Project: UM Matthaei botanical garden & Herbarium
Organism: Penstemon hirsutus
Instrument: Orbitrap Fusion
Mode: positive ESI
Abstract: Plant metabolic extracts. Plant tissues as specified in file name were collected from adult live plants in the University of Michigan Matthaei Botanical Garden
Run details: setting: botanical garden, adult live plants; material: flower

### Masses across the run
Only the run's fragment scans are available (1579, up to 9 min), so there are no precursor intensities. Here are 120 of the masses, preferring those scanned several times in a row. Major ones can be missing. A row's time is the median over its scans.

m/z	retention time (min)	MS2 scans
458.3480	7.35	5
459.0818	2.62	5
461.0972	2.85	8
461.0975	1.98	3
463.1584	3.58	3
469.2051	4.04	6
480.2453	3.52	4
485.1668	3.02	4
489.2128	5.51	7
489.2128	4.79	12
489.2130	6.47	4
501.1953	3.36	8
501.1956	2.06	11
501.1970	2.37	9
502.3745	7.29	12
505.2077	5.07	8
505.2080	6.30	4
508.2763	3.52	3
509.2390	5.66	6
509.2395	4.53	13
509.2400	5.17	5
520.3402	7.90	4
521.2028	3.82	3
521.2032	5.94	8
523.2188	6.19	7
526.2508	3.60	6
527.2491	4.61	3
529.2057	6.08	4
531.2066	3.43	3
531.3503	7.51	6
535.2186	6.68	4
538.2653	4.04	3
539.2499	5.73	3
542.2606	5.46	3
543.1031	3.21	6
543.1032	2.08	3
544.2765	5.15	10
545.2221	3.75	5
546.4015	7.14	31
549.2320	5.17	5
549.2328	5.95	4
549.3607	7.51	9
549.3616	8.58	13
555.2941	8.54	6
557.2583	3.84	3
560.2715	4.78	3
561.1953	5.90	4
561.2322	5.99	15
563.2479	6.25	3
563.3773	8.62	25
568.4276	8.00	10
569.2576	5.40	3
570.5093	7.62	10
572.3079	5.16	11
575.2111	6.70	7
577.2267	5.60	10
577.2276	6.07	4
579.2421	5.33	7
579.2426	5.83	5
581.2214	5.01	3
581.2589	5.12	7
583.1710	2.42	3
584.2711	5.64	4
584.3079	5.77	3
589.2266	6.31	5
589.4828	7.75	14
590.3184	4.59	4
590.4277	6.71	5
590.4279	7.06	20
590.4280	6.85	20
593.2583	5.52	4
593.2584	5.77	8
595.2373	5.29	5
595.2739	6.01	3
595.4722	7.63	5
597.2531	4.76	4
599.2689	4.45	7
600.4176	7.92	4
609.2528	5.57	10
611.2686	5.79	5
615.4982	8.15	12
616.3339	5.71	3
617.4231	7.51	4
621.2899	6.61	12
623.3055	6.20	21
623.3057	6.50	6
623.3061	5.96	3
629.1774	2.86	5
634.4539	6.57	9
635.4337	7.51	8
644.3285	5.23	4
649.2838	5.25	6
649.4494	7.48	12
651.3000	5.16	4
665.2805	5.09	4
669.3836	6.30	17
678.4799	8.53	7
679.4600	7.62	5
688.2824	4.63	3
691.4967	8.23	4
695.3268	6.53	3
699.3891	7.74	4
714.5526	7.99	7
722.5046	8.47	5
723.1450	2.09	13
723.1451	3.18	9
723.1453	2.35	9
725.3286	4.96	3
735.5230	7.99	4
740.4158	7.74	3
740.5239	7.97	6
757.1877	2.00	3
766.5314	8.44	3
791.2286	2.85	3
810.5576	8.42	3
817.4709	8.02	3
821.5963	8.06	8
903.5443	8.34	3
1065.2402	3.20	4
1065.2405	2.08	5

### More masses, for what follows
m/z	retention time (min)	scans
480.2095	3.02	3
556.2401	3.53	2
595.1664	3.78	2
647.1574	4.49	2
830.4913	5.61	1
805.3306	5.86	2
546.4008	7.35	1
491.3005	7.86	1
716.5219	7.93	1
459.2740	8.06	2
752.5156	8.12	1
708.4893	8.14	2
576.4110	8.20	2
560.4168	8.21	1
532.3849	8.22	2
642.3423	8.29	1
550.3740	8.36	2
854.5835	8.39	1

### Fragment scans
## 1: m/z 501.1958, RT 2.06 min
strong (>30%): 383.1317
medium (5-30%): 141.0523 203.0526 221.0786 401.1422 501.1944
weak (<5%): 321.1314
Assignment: Tentatively Kanokoside B, CC(C)CC(=O)OC1OC=C(COC2OC(CO)C(O)C(O)C2O)C2CC(O)C(O)(CO)C12 or a related isomer (C21H34O12, [M+Na]+). Class: Prenol lipids.
Peak formulas, by exact mass:
141.0523 C5H10NaO3+
203.0526 C6H12NaO6+
221.0786 C10H14NaO4+
383.1317 C16H24NaO9+
401.1422 C16H26NaO10+
501.1944 C21H34NaO12+ (precursor)

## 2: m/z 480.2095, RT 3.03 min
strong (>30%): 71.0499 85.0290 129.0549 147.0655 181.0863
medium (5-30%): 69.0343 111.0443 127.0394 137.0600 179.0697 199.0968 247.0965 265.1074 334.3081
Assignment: Tentative: Verbasoside (C20H30O12, [M+NH4]+), c1(O)cc(CCOC2OC(CO)C(O)C(OC3OC(C)C(O)C(O)C3O)C2O)ccc1O, or a close isomer.
Peak formulas, by exact mass:
69.0343 C4H5O+
71.0499 C4H7O+
85.0290 C4H5O2+
111.0443 C6H7O2+
127.0394 C6H7O3+
129.0549 C6H9O3+
137.0600 C8H9O2+
147.0655 C6H11O4+
179.0697 C10H11O3+
247.0965 C14H15O4+

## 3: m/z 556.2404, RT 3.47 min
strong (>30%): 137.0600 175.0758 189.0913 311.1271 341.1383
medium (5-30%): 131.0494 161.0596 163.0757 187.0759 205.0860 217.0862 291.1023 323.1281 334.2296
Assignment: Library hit: c1cc(OC2OC(CO)C(O)C(O)C2O)c(OC)cc1C1OCC(C(O)c2ccc(O)c(OC)c2)C1CO; C26H34O12; [M+NH4]+. A positional isomer or stereoisomer could give the same spectrum.
Peak formulas, by exact mass:
137.0600 C8H9O2+
163.0757 C10H11O2+
175.0758 C11H11O2+
187.0759 C12H11O2+
189.0913 C12H13O2+
205.0860 C12H13O3+
217.0862 C13H13O3+
291.1023 C19H15O3+

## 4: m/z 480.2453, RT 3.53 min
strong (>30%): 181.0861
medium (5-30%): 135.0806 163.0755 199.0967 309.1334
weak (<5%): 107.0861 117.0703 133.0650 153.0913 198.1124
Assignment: Tentatively Patrinoside, CC(C)CC(=O)OC1OC=C(COC2OC(CO)C(O)C(O)C2O)C2CC(O)C(CO)C12 or a related isomer (C21H34O11, [M+NH4]+).
Structure candidates for C21H34O11 [M+NH4]+, most likely first:
0.29 Patrinoside, CC(C)CC(=O)OC1OC=C(COC2OC(CO)C(O)C(O)C2O)C2CC(O)C(CO)C12
0.09 Valerosidate, CC(C)CC(=O)OC1OC=C(COC2OC(CO)C(O)C(O)C2O)C2CC(O)C(C)(O)C12
0.62 not listed
Peak formulas, by exact mass:
135.0806 C9H11O+
163.0755 C10H11O2+
181.0861 C10H13O3+
199.0967 C10H15O4+

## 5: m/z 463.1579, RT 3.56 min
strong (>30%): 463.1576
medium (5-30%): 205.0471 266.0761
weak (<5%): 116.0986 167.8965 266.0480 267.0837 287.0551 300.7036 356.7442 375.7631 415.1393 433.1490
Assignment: Tentatively COc1cc(C(O)C(CO)Oc2c(OC)cc(C(O)C(O)CO)cc2OC)ccc1O (C21H28O10, [M+Na]+).
Structure candidates for C21H28O10 [M+Na]+, most likely first:
0.60 COc1cc(C(O)C(CO)Oc2c(OC)cc(C(O)C(O)CO)cc2OC)ccc1O
0.40 not listed
Peak formulas, by exact mass:
205.0471 C9H10NaO4+
266.0761 C11H15NaO6+•
267.0837 C11H16NaO6+
415.1393 C20H24NaO8+ (CH4O2 lost)
463.1576 C21H28NaO10+ (precursor)

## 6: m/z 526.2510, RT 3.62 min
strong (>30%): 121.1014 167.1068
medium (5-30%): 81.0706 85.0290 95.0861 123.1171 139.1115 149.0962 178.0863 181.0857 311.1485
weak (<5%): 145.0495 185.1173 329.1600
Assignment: Tentatively CC(=CCOC1OC(CO)C(O)C(O)C1O)CCC=C(C)C(=O)OC1OC(CO)C(O)C(O)C1O or a related isomer (C22H36O13, [M+NH4]+).
Structure candidates for C22H36O13 [M+NH4]+, most likely first:
0.20 CC(=CCOC1OC(CO)C(O)C(O)C1O)CCC=C(C)C(=O)OC1OC(CO)C(O)C(O)C1O
0.03 6-O-Oleuropeoylsucrose, CC(C)(O)C1CC=C(C(=O)OCC2OC(OC3(CO)OC(CO)C(O)C3O)C(O)C(O)C2O)CC1
0.77 not listed
Peak formulas, by exact mass:
81.0706 C6H9+
85.0290 C4H5O2+
95.0861 C7H11+
121.1014 C9H13+
123.1171 C9H15+
139.1115 C9H15O+
145.0495 C6H9O4+
149.0962 C10H13O+
167.1068 C10H15O2+
178.0863 C10H12NO2+
181.0857 C10H13O3+

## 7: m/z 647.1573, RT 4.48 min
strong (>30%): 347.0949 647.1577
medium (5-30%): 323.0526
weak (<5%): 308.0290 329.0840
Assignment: C28H32O16, [M+Na]+: COc1cc(O)c2c(=O)c(OC3OC(CO)C(O)C(O)C3OC3OC(CO)C(O)C(O)C3O)c(-c3ccc(O)cc3)oc2c1 or an isomer (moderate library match).
Peak formulas, by exact mass:
323.0526 C16H12NaO6+
329.0840 C12H18NaO9+
347.0949 C12H20NaO10+
647.1577 C28H32NaO16+ (precursor)

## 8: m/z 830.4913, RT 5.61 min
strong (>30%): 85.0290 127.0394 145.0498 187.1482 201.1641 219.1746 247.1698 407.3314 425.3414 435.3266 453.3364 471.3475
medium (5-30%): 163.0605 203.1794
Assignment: Tentatively CC1(C)CCC2(C(=O)OC3OC(CO)C(O)C(O)C3OC3OC(CO)C(O)C(O)C3O)CCC3(C)C(=CCC4C5(C)CC(O)C(O)C(C)(C)C5CCC43C)C2C1O or a related isomer (C42H68O15, [M+NH4]+).
Structure candidates for C42H68O15 [M+NH4]+, most likely first:
0.33 CC1(C)CCC2(C(=O)OC3OC(CO)C(O)C(O)C3OC3OC(CO)C(O)C(O)C3O)CCC3(C)C(=CCC4C5(C)CC(O)C(O)C(C)(C)C5CCC43C)C2C1O
0.03 CC1(C)CCC2(C(=O)OC3OC(COC4OC(CO)C(O)C(O)C4O)C(O)C(O)C3O)CCC3(C)C(=CCC4C5(C)CC(O)C(O)C(C)(C)C5CCC43C)C2C1O
0.64 not listed
Peak formulas, by exact mass:
85.0290 C4H5O2+
127.0394 C6H7O3+
145.0498 C6H9O4+
163.0605 C6H11O5+
187.1482 C14H19+
201.1641 C15H21+
203.1794 C15H23+
219.1746 C15H23O+
247.1698 C16H23O2+
407.3314 C29H43O+
425.3414 C29H45O2+
435.3266 C30H43O2+
453.3364 C30H45O3+
471.3475 C30H47O4+

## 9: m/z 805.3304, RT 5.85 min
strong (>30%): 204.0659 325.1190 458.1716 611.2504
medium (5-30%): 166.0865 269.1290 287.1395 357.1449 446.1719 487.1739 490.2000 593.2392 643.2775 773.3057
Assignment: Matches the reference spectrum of Ep-PxB-5. Formula C41H48N4O13, ion [M+H]+, structure C(=O)(OC)C1C(=O)c2c([nH]c(Cc3[nH]c(C=O)c(C)c3CCOC3OC(CO)C(O)C(O)C3O)c2C)C1c1[nH]c(C=C2NC(=O)C(C=C)=C2C)c(C)c1CCC(=O)O. No standard was run, so an isomer is possible.
Peak formulas, by exact mass:
166.0865 C9H12NO2+
204.0659 C11H10NO3+
269.1290 C16H17N2O2+
287.1395 C16H19N2O3+
325.1190 C18H17N2O4+
357.1449 C19H21N2O5+
446.1719 C25H24N3O5+
458.1716 C26H24N3O5+
643.2775 C35H39N4O8+
773.3057 C40H45N4O12+ (CH4O lost)

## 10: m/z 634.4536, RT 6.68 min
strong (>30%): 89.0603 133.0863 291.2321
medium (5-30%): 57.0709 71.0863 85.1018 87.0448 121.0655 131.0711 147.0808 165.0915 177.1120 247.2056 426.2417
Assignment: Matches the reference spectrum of Nonoxynol-9. Formula C33H60O10, ion [M+NH4]+, structure CCCCCCCCCc1ccc(OCCOCCOCCOCCOCCOCCOCCOCCOCCO)cc1.
Peak formulas, by exact mass:
57.0709 C4H9+
71.0863 C5H11+
85.1018 C6H13+
87.0448 C4H7O2+
89.0603 C4H9O2+
121.0655 C8H9O+
131.0711 C6H11O3+
133.0863 C6H13O3+
147.0808 C10H11O+
165.0915 C10H13O2+
177.1120 C8H17O4+
247.2056 C17H27O+
291.2321 C19H31O2+

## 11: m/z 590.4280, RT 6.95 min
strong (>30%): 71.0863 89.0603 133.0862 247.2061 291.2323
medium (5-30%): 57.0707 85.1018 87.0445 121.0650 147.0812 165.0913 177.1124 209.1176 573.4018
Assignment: Tentatively CCCCCCCCCc1ccc(OCCOCCOCCOCCOCCOCCOCCOCCO)cc1 or a related isomer (C31H56O9, [M+NH4]+).
Structure candidates for C31H56O9 [M+NH4]+, most likely first:
0.42 CCCCCCCCCc1ccc(OCCOCCOCCOCCOCCOCCOCCOCCO)cc1
0.07 CCCCCCC(C)(C)c1ccc(OCCOCCOCCOCCOCCOCCOCCOCCO)cc1
0.03 CCC(C)CCC(CC)c1ccc(OCCOCCOCCOCCOCCOCCOCCOCCO)cc1
0.48 not listed
Peak formulas, by exact mass:
57.0707 C4H9+
71.0863 C5H11+
85.1018 C6H13+
87.0445 C4H7O2+
121.0650 C8H9O+
147.0812 C10H11O+
165.0913 C10H13O2+
209.1176 C12H17O3+
247.2061 C17H27O+
291.2323 C19H31O2+
573.4018 C31H57O9+ (NH3 lost)

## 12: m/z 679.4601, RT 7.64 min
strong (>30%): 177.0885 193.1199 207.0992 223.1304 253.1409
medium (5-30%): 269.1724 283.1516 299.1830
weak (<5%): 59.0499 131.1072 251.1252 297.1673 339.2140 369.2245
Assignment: Likely PPG (11), CC(O)COC(C)COC(C)COC(C)COC(C)COC(C)COC(C)COC(C)COC(C)COC(C)COC(C)CO (C33H68O12, [M+Na]+). This ion alone may not settle the call.
Peak formulas, by exact mass:
131.1072 C7H15O2+
269.1724 C13H26NaO4+
299.1830 C14H28NaO5+

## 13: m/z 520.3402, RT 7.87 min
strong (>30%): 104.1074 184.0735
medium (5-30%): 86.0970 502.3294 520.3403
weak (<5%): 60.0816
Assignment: Level 3: LPC 18:2 | C26H50NO7P | [M+H]+.
Peak formulas, by exact mass:
86.0970 C5H12N+
104.1074 C5H14NO+
184.0735 C5H15NO4P+
502.3294 C26H49NO6P+ (H2O lost)
520.3403 C26H51NO7P+ (precursor)

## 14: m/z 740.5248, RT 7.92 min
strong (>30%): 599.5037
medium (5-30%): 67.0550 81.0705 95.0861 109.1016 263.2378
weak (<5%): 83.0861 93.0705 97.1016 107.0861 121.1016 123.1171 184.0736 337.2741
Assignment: [M+H]+ of PE 36:4, C41H74NO8P (rule-based lipid annotation).
Peak formulas, by exact mass:
67.0550 C5H7+
81.0705 C6H9+
93.0705 C7H9+
95.0861 C7H11+
109.1016 C8H13+
121.1016 C9H13+
123.1171 C9H15+
263.2378 C18H31O+
599.5037 C39H67O4+

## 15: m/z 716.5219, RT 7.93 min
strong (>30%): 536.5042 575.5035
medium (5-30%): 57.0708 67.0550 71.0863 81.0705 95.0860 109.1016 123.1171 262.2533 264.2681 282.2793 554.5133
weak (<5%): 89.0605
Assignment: phosphatidylethanolamine; PE 34:2; C39H74NO8P; [M+H]+.
Peak formulas, by exact mass:
57.0708 C4H9+
67.0550 C5H7+
71.0863 C5H11+
81.0705 C6H9+
95.0860 C7H11+
109.1016 C8H13+
123.1171 C9H15+
262.2533 C18H32N+
264.2681 C18H34N+
282.2793 C18H36NO+
536.5042 C34H66NO3+
554.5133 C34H68NO4+
575.5035 C37H67O4+

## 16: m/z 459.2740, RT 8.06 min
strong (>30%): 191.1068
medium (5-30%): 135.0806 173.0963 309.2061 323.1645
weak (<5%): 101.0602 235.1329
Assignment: Likely CCCCOCCOCC(O)COc1ccc(C(C)(C)c2ccc(OCC3CO3)cc2)cc1 (C27H38O6, [M+H]+). Class: Benzene and substituted derivatives.
Structure candidates for C27H38O6 [M+H]+, most likely first:
0.71 CCCCOCCOCC(O)COc1ccc(C(C)(C)c2ccc(OCC3CO3)cc2)cc1
0.29 not listed
Peak formulas, by exact mass:
135.0806 C9H11O+
173.0963 C12H13O+
191.1068 C12H15O2+
309.2061 C18H29O4+

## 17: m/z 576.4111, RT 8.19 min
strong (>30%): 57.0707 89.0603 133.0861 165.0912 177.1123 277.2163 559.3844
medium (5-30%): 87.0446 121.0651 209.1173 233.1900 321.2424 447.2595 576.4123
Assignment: Tentatively Anapoe-X-114, CC(C)(C)CC(C)(C)c1ccc(OCCOCCOCCOCCOCCOCCOCCOCCO)cc1 (C30H54O9, [M+NH4]+).
Structure candidates for C30H54O9 [M+NH4]+, most likely first:
0.54 Anapoe-X-114, CC(C)(C)CC(C)(C)c1ccc(OCCOCCOCCOCCOCCOCCOCCOCCO)cc1
0.11 CCCCCCCCc1ccc(OCCOCCOCCOCCOCCOCCOCCOCCO)cc1
0.35 not listed
Peak formulas, by exact mass:
57.0707 C4H9+
87.0446 C4H7O2+
89.0603 C4H9O2+
121.0651 C8H9O+
133.0861 C6H13O3+
165.0912 C10H13O2+
177.1123 C8H17O4+
209.1173 C12H17O3+
233.1900 C16H25O+
277.2163 C18H29O2+
447.2595 C22H39O9+
559.3844 C30H55O9+ (NH3 lost)
576.4123 C30H58NO9+ (precursor)

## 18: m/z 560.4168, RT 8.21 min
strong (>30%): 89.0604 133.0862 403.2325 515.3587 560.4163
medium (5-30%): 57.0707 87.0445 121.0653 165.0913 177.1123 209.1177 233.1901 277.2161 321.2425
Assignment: Tentatively CCOCCOCCOCCOCCOCCOCCOCCOc1ccc(C(C)(C)CC(C)(C)C)cc1 (C30H54O8, [M+NH4]+).
Structure candidates for C30H54O8 [M+NH4]+, most likely first:
0.54 CCOCCOCCOCCOCCOCCOCCOCCOc1ccc(C(C)(C)CC(C)(C)C)cc1
0.46 not listed
Peak formulas, by exact mass:
57.0707 C4H9+
87.0445 C4H7O2+
121.0653 C8H9O+
165.0913 C10H13O2+
209.1177 C12H17O3+
233.1901 C16H25O+
277.2161 C18H29O2+
403.2325 C20H35O8+
515.3587 C28H51O8+ (C2H7N lost)
560.4163 C30H58NO8+ (precursor)

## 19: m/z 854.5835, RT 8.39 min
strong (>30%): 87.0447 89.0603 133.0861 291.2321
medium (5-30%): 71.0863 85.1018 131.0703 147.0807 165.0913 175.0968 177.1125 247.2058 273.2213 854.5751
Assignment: Tentatively CCCCCCCCCc1ccc(OCCOCCOCCOCCOCCOCCOCCOCCOCCOCCOCCOCCOCCOCCO)cc1 or a related isomer (C43H80O15, [M+NH4]+). Class: Phenol ethers.
Structure candidates for C43H80O15 [M+NH4]+, most likely first:
0.33 CCCCCCCCCc1ccc(OCCOCCOCCOCCOCCOCCOCCOCCOCCOCCOCCOCCOCCOCCO)cc1
0.06 CCC(C)CCC(CC)c1ccc(OCCOCCOCCOCCOCCOCCOCCOCCOCCOCCOCCOCCOCCOCCO)cc1
0.04 CCCCCCC(C)(C)c1ccc(OCCOCCOCCOCCOCCOCCOCCOCCOCCOCCOCCOCCOCCOCCO)cc1
0.57 not listed
Peak formulas, by exact mass:
71.0863 C5H11+
85.1018 C6H13+
87.0447 C4H7O2+
89.0603 C4H9O2+
131.0703 C6H11O3+
133.0861 C6H13O3+
147.0807 C10H11O+
165.0913 C10H13O2+
175.0968 C8H15O4+
177.1125 C8H17O4+
247.2058 C17H27O+
273.2213 C19H29O+
291.2321 C19H31O2+
854.5751 C43H84NO15+ (precursor)

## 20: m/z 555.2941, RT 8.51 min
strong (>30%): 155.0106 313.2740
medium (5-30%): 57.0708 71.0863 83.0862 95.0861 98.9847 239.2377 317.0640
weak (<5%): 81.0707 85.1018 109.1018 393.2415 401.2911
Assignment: [M+H-H2O]+ of LPI 16:0, C25H49O12P.
Peak formulas, by exact mass:
57.0708 C4H9+
71.0863 C5H11+
83.0862 C6H11+
85.1018 C6H13+
95.0861 C7H11+
98.9847 H4O4P+
109.1018 C8H13+
155.0106 C3H8O5P+
239.2377 C16H31O+
313.2740 C19H37O3+
317.0640 C9H18O10P+
393.2415 C19H38O6P+
401.2911 C22H41O6+

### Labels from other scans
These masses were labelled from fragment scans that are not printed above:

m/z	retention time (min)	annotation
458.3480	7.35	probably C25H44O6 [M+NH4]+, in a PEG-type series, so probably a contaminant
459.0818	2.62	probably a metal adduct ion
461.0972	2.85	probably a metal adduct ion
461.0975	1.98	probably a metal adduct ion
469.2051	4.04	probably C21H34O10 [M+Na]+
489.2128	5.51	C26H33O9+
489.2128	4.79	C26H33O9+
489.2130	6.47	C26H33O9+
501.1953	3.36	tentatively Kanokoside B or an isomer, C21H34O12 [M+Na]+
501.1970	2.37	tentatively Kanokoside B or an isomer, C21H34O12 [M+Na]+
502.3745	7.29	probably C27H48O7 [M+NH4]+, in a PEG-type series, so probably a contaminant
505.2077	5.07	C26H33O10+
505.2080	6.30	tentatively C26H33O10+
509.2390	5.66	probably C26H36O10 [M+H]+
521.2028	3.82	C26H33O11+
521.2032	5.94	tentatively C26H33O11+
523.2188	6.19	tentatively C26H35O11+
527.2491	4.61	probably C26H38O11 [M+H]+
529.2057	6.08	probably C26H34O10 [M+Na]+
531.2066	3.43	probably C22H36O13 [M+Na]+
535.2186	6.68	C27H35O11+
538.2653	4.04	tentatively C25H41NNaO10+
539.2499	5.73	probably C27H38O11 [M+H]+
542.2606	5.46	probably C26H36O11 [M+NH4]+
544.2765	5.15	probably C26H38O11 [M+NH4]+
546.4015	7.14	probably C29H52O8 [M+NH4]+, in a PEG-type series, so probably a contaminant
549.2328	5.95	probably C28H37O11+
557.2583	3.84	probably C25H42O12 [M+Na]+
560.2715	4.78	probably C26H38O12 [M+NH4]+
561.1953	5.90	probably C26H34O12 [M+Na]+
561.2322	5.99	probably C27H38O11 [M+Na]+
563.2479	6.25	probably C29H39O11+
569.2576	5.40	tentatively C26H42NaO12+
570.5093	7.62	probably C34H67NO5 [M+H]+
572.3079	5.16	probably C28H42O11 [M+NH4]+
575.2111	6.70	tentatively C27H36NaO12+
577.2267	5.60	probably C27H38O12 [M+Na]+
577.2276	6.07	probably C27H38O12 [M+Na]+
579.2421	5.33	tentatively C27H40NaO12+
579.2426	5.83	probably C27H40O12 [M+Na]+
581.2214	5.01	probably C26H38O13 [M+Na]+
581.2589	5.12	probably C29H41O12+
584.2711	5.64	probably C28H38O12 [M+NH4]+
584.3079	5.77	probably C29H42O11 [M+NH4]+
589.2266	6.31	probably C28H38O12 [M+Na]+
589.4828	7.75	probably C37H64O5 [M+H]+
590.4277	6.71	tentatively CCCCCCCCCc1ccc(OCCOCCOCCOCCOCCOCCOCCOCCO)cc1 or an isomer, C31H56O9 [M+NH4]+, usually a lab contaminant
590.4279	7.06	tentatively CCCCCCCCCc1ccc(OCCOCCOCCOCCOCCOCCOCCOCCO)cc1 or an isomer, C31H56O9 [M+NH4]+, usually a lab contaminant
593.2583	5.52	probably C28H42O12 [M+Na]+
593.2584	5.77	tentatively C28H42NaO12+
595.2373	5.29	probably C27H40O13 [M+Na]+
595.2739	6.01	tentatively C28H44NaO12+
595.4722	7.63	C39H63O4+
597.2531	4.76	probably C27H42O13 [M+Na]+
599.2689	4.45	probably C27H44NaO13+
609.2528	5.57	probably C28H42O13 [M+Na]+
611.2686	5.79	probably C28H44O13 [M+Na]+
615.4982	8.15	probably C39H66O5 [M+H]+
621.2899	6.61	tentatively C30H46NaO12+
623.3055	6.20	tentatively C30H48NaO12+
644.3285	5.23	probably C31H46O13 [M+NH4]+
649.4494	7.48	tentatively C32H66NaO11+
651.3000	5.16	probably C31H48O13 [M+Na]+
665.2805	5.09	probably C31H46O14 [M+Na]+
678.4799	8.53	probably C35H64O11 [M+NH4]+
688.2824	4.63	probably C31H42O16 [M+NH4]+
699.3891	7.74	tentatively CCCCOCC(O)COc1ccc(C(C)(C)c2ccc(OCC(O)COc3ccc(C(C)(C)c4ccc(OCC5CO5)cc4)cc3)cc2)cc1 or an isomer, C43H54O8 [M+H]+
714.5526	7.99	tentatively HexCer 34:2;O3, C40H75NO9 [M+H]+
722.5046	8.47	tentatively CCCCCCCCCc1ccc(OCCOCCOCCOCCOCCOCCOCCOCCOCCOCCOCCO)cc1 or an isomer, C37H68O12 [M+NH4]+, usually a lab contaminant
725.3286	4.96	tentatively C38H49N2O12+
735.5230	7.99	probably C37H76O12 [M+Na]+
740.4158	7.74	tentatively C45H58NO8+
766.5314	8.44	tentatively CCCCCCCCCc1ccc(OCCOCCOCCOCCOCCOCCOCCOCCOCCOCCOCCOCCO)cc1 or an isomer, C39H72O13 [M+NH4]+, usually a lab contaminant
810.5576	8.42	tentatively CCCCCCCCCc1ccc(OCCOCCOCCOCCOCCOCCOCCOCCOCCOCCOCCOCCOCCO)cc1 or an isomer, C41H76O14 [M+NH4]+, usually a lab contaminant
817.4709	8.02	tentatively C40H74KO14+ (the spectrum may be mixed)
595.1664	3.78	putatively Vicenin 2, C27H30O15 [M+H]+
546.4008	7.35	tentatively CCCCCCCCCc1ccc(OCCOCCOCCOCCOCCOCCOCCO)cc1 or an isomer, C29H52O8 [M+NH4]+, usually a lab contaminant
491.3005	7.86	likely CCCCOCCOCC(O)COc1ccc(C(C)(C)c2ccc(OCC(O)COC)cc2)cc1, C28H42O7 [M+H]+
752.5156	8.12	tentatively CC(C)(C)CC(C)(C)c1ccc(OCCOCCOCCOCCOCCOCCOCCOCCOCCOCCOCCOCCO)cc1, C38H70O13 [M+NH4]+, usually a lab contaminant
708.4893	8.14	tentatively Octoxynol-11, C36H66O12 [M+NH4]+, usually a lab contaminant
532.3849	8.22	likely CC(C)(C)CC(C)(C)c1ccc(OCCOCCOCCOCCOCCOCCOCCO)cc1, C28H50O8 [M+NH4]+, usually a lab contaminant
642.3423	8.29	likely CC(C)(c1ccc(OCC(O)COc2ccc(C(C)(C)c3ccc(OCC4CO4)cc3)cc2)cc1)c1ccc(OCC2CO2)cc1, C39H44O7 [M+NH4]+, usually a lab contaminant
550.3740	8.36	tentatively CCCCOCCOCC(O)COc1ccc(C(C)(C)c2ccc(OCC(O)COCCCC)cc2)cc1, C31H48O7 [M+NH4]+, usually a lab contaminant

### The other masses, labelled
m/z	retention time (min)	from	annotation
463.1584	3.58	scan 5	tentatively COc1cc(C(O)C(CO)Oc2c(OC)cc(C(O)C(O)CO)cc2OC)ccc1O, C21H28O10 [M+Na]+
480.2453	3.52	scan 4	tentatively Patrinoside or an isomer, C21H34O11 [M+NH4]+
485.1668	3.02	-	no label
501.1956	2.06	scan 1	tentatively Kanokoside B or an isomer, C21H34O12 [M+Na]+
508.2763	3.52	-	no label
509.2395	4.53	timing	probably [M+H-H2O]+ of the molecule that gives 527.2491 (C26H38O11)
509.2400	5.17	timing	probably [M+H-H2O]+ of the molecule that gives 544.2765 (C26H38O11)
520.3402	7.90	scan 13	LPC 18:2, C26H50NO7P [M+H]+
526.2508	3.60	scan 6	tentatively CC(=CCOC1OC(CO)C(O)C(O)C1O)CCC=C(C)C(=O)OC1OC(CO)C(O)C(O)C1O or an isomer, C22H36O13 [M+NH4]+
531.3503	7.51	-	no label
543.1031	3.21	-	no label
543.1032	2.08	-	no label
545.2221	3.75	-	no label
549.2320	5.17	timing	probably [M+Na]+ of the molecule that gives 544.2765 (C26H38O11)
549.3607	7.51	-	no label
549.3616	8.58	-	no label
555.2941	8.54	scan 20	LPI 16:0, C25H49O12P [M+H-H2O]+
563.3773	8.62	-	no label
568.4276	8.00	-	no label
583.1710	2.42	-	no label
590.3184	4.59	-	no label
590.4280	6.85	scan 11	tentatively CCCCCCCCCc1ccc(OCCOCCOCCOCCOCCOCCOCCOCCO)cc1 or an isomer, C31H56O9 [M+NH4]+, usually a lab contaminant
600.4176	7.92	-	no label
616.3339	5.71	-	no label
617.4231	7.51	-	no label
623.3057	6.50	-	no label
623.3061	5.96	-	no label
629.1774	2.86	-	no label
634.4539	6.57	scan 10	putatively Nonoxynol-9, C33H60O10 [M+NH4]+, usually a lab contaminant
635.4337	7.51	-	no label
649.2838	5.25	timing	probably [M+Na]+ of the molecule that gives 644.3285 (C31H46O13)
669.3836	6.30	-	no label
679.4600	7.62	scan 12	likely PPG (11), C33H68O12 [M+Na]+, usually a lab contaminant
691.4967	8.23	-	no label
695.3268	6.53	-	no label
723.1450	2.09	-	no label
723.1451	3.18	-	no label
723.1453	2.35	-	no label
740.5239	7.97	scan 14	PE 36:4, C41H74NO8P [M+H]+
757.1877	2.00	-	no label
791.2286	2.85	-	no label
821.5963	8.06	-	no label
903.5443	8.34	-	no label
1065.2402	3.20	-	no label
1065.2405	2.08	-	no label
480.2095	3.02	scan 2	tentatively Verbasoside or an isomer, C20H30O12 [M+NH4]+
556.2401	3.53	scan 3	putatively COc1cc(C(O)C2COC(c3ccc(OC4OC(CO)C(O)C(O)C4O)c(OC)c3)C2CO)ccc1O or an isomer, C26H34O12 [M+NH4]+
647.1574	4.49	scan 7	tentatively COc1cc(O)c2c(=O)c(OC3OC(CO)C(O)C(O)C3OC3OC(CO)C(O)C(O)C3O)c(-c3ccc(O)cc3)oc2c1 or an isomer, C28H32O16 [M+Na]+
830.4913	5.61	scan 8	tentatively CC1(C)CCC2(C(=O)OC3OC(CO)C(O)C(O)C3OC3OC(CO)C(O)C(O)C3O)CCC3(C)C(=CCC4C5(C)CC(O)C(O)C(C)(C)C5CCC43C)C2C1O or an isomer, C42H68O15 [M+NH4]+
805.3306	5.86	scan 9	putatively Ep-PxB-5 or an isomer, C41H48N4O13 [M+H]+
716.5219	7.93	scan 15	PE 34:2, C39H74NO8P [M+H]+
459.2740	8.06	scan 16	likely CCCCOCCOCC(O)COc1ccc(C(C)(C)c2ccc(OCC3CO3)cc2)cc1, C27H38O6 [M+H]+, usually a lab contaminant
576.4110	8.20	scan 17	tentatively Anapoe-X-114, C30H54O9 [M+NH4]+, usually a lab contaminant
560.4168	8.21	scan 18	tentatively CCOCCOCCOCCOCCOCCOCCOCCOc1ccc(C(C)(C)CC(C)(C)C)cc1, C30H54O8 [M+NH4]+, usually a lab contaminant
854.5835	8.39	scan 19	tentatively CCCCCCCCCc1ccc(OCCOCCOCCOCCOCCOCCOCCOCCOCCOCCOCCOCCOCCOCCO)cc1 or an isomer, C43H80O15 [M+NH4]+, usually a lab contaminant

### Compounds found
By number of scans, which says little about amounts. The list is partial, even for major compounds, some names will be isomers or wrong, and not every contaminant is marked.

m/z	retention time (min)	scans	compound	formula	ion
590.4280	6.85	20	tentatively CCCCCCCCCc1ccc(OCCOCCOCCOCCOCCOCCOCCOCCO)cc1 or an isomer, usually a lab contaminant	C31H56O9	[M+NH4]+
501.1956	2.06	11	tentatively Kanokoside B or an isomer	C21H34O12	[M+Na]+
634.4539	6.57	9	putatively Nonoxynol-9, usually a lab contaminant	C33H60O10	[M+NH4]+
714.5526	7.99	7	tentatively HexCer 34:2;O3	C40H75NO9	[M+H]+
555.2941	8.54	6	LPI 16:0	C25H49O12P	[M+H-H2O]+
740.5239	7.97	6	PE 36:4	C41H74NO8P	[M+H]+
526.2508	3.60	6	tentatively CC(=CCOC1OC(CO)C(O)C(O)C1O)CCC=C(C)C(=O)OC1OC(CO)C(O)C(O)C1O or an isomer	C22H36O13	[M+NH4]+
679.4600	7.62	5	likely PPG (11), usually a lab contaminant	C33H68O12	[M+Na]+
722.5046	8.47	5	tentatively CCCCCCCCCc1ccc(OCCOCCOCCOCCOCCOCCOCCOCCOCCOCCOCCO)cc1 or an isomer, usually a lab contaminant	C37H68O12	[M+NH4]+
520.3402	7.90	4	LPC 18:2	C26H50NO7P	[M+H]+
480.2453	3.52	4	tentatively Patrinoside or an isomer	C21H34O11	[M+NH4]+
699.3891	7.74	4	tentatively CCCCOCC(O)COc1ccc(C(C)(C)c2ccc(OCC(O)COc3ccc(C(C)(C)c4ccc(OCC5CO5)cc4)cc3)cc2)cc1 or an isomer	C43H54O8	[M+H]+
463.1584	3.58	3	tentatively COc1cc(C(O)C(CO)Oc2c(OC)cc(C(O)C(O)CO)cc2OC)ccc1O	C21H28O10	[M+Na]+
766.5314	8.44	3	tentatively CCCCCCCCCc1ccc(OCCOCCOCCOCCOCCOCCOCCOCCOCCOCCOCCOCCO)cc1 or an isomer, usually a lab contaminant	C39H72O13	[M+NH4]+
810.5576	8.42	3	tentatively CCCCCCCCCc1ccc(OCCOCCOCCOCCOCCOCCOCCOCCOCCOCCOCCOCCOCCO)cc1 or an isomer, usually a lab contaminant	C41H76O14	[M+NH4]+
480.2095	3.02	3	tentatively Verbasoside or an isomer	C20H30O12	[M+NH4]+
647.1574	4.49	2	tentatively COc1cc(O)c2c(=O)c(OC3OC(CO)C(O)C(O)C3OC3OC(CO)C(O)C(O)C3O)c(-c3ccc(O)cc3)oc2c1 or an isomer	C28H32O16	[M+Na]+
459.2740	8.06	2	likely CCCCOCCOCC(O)COc1ccc(C(C)(C)c2ccc(OCC3CO3)cc2)cc1, usually a lab contaminant	C27H38O6	[M+H]+
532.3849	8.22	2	likely CC(C)(C)CC(C)(C)c1ccc(OCCOCCOCCOCCOCCOCCOCCO)cc1, usually a lab contaminant	C28H50O8	[M+NH4]+
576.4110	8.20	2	tentatively Anapoe-X-114, usually a lab contaminant	C30H54O9	[M+NH4]+
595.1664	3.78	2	putatively Vicenin 2	C27H30O15	[M+H]+
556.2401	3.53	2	putatively COc1cc(C(O)C2COC(c3ccc(OC4OC(CO)C(O)C(O)C4O)c(OC)c3)C2CO)ccc1O or an isomer	C26H34O12	[M+NH4]+
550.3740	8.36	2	tentatively CCCCOCCOCC(O)COc1ccc(C(C)(C)c2ccc(OCC(O)COCCCC)cc2)cc1, usually a lab contaminant	C31H48O7	[M+NH4]+
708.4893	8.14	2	tentatively Octoxynol-11, usually a lab contaminant	C36H66O12	[M+NH4]+
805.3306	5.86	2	putatively Ep-PxB-5 or an isomer	C41H48N4O13	[M+H]+
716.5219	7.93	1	PE 34:2	C39H74NO8P	[M+H]+
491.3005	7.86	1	likely CCCCOCCOCC(O)COc1ccc(C(C)(C)c2ccc(OCC(O)COC)cc2)cc1	C28H42O7	[M+H]+
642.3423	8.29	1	likely CC(C)(c1ccc(OCC(O)COc2ccc(C(C)(C)c3ccc(OCC4CO4)cc3)cc2)cc1)c1ccc(OCC2CO2)cc1, usually a lab contaminant	C39H44O7	[M+NH4]+
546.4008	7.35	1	tentatively CCCCCCCCCc1ccc(OCCOCCOCCOCCOCCOCCOCCO)cc1 or an isomer, usually a lab contaminant	C29H52O8	[M+NH4]+
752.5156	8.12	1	tentatively CC(C)(C)CC(C)(C)c1ccc(OCCOCCOCCOCCOCCOCCOCCOCCOCCOCCOCCOCCO)cc1, usually a lab contaminant	C38H70O13	[M+NH4]+
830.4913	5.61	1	tentatively CC1(C)CCC2(C(=O)OC3OC(CO)C(O)C(O)C3OC3OC(CO)C(O)C(O)C3O)CCC3(C)C(=CCC4C5(C)CC(O)C(O)C(C)(C)C5CCC43C)C2C1O or an isomer	C42H68O15	[M+NH4]+
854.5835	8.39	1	tentatively CCCCCCCCCc1ccc(OCCOCCOCCOCCOCCOCCOCCOCCOCCOCCOCCOCCOCCOCCO)cc1 or an isomer, usually a lab contaminant	C43H80O15	[M+NH4]+
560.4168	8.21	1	tentatively CCOCCOCCOCCOCCOCCOCCOCCOc1ccc(C(C)(C)CC(C)(C)C)cc1, usually a lab contaminant	C30H54O8	[M+NH4]+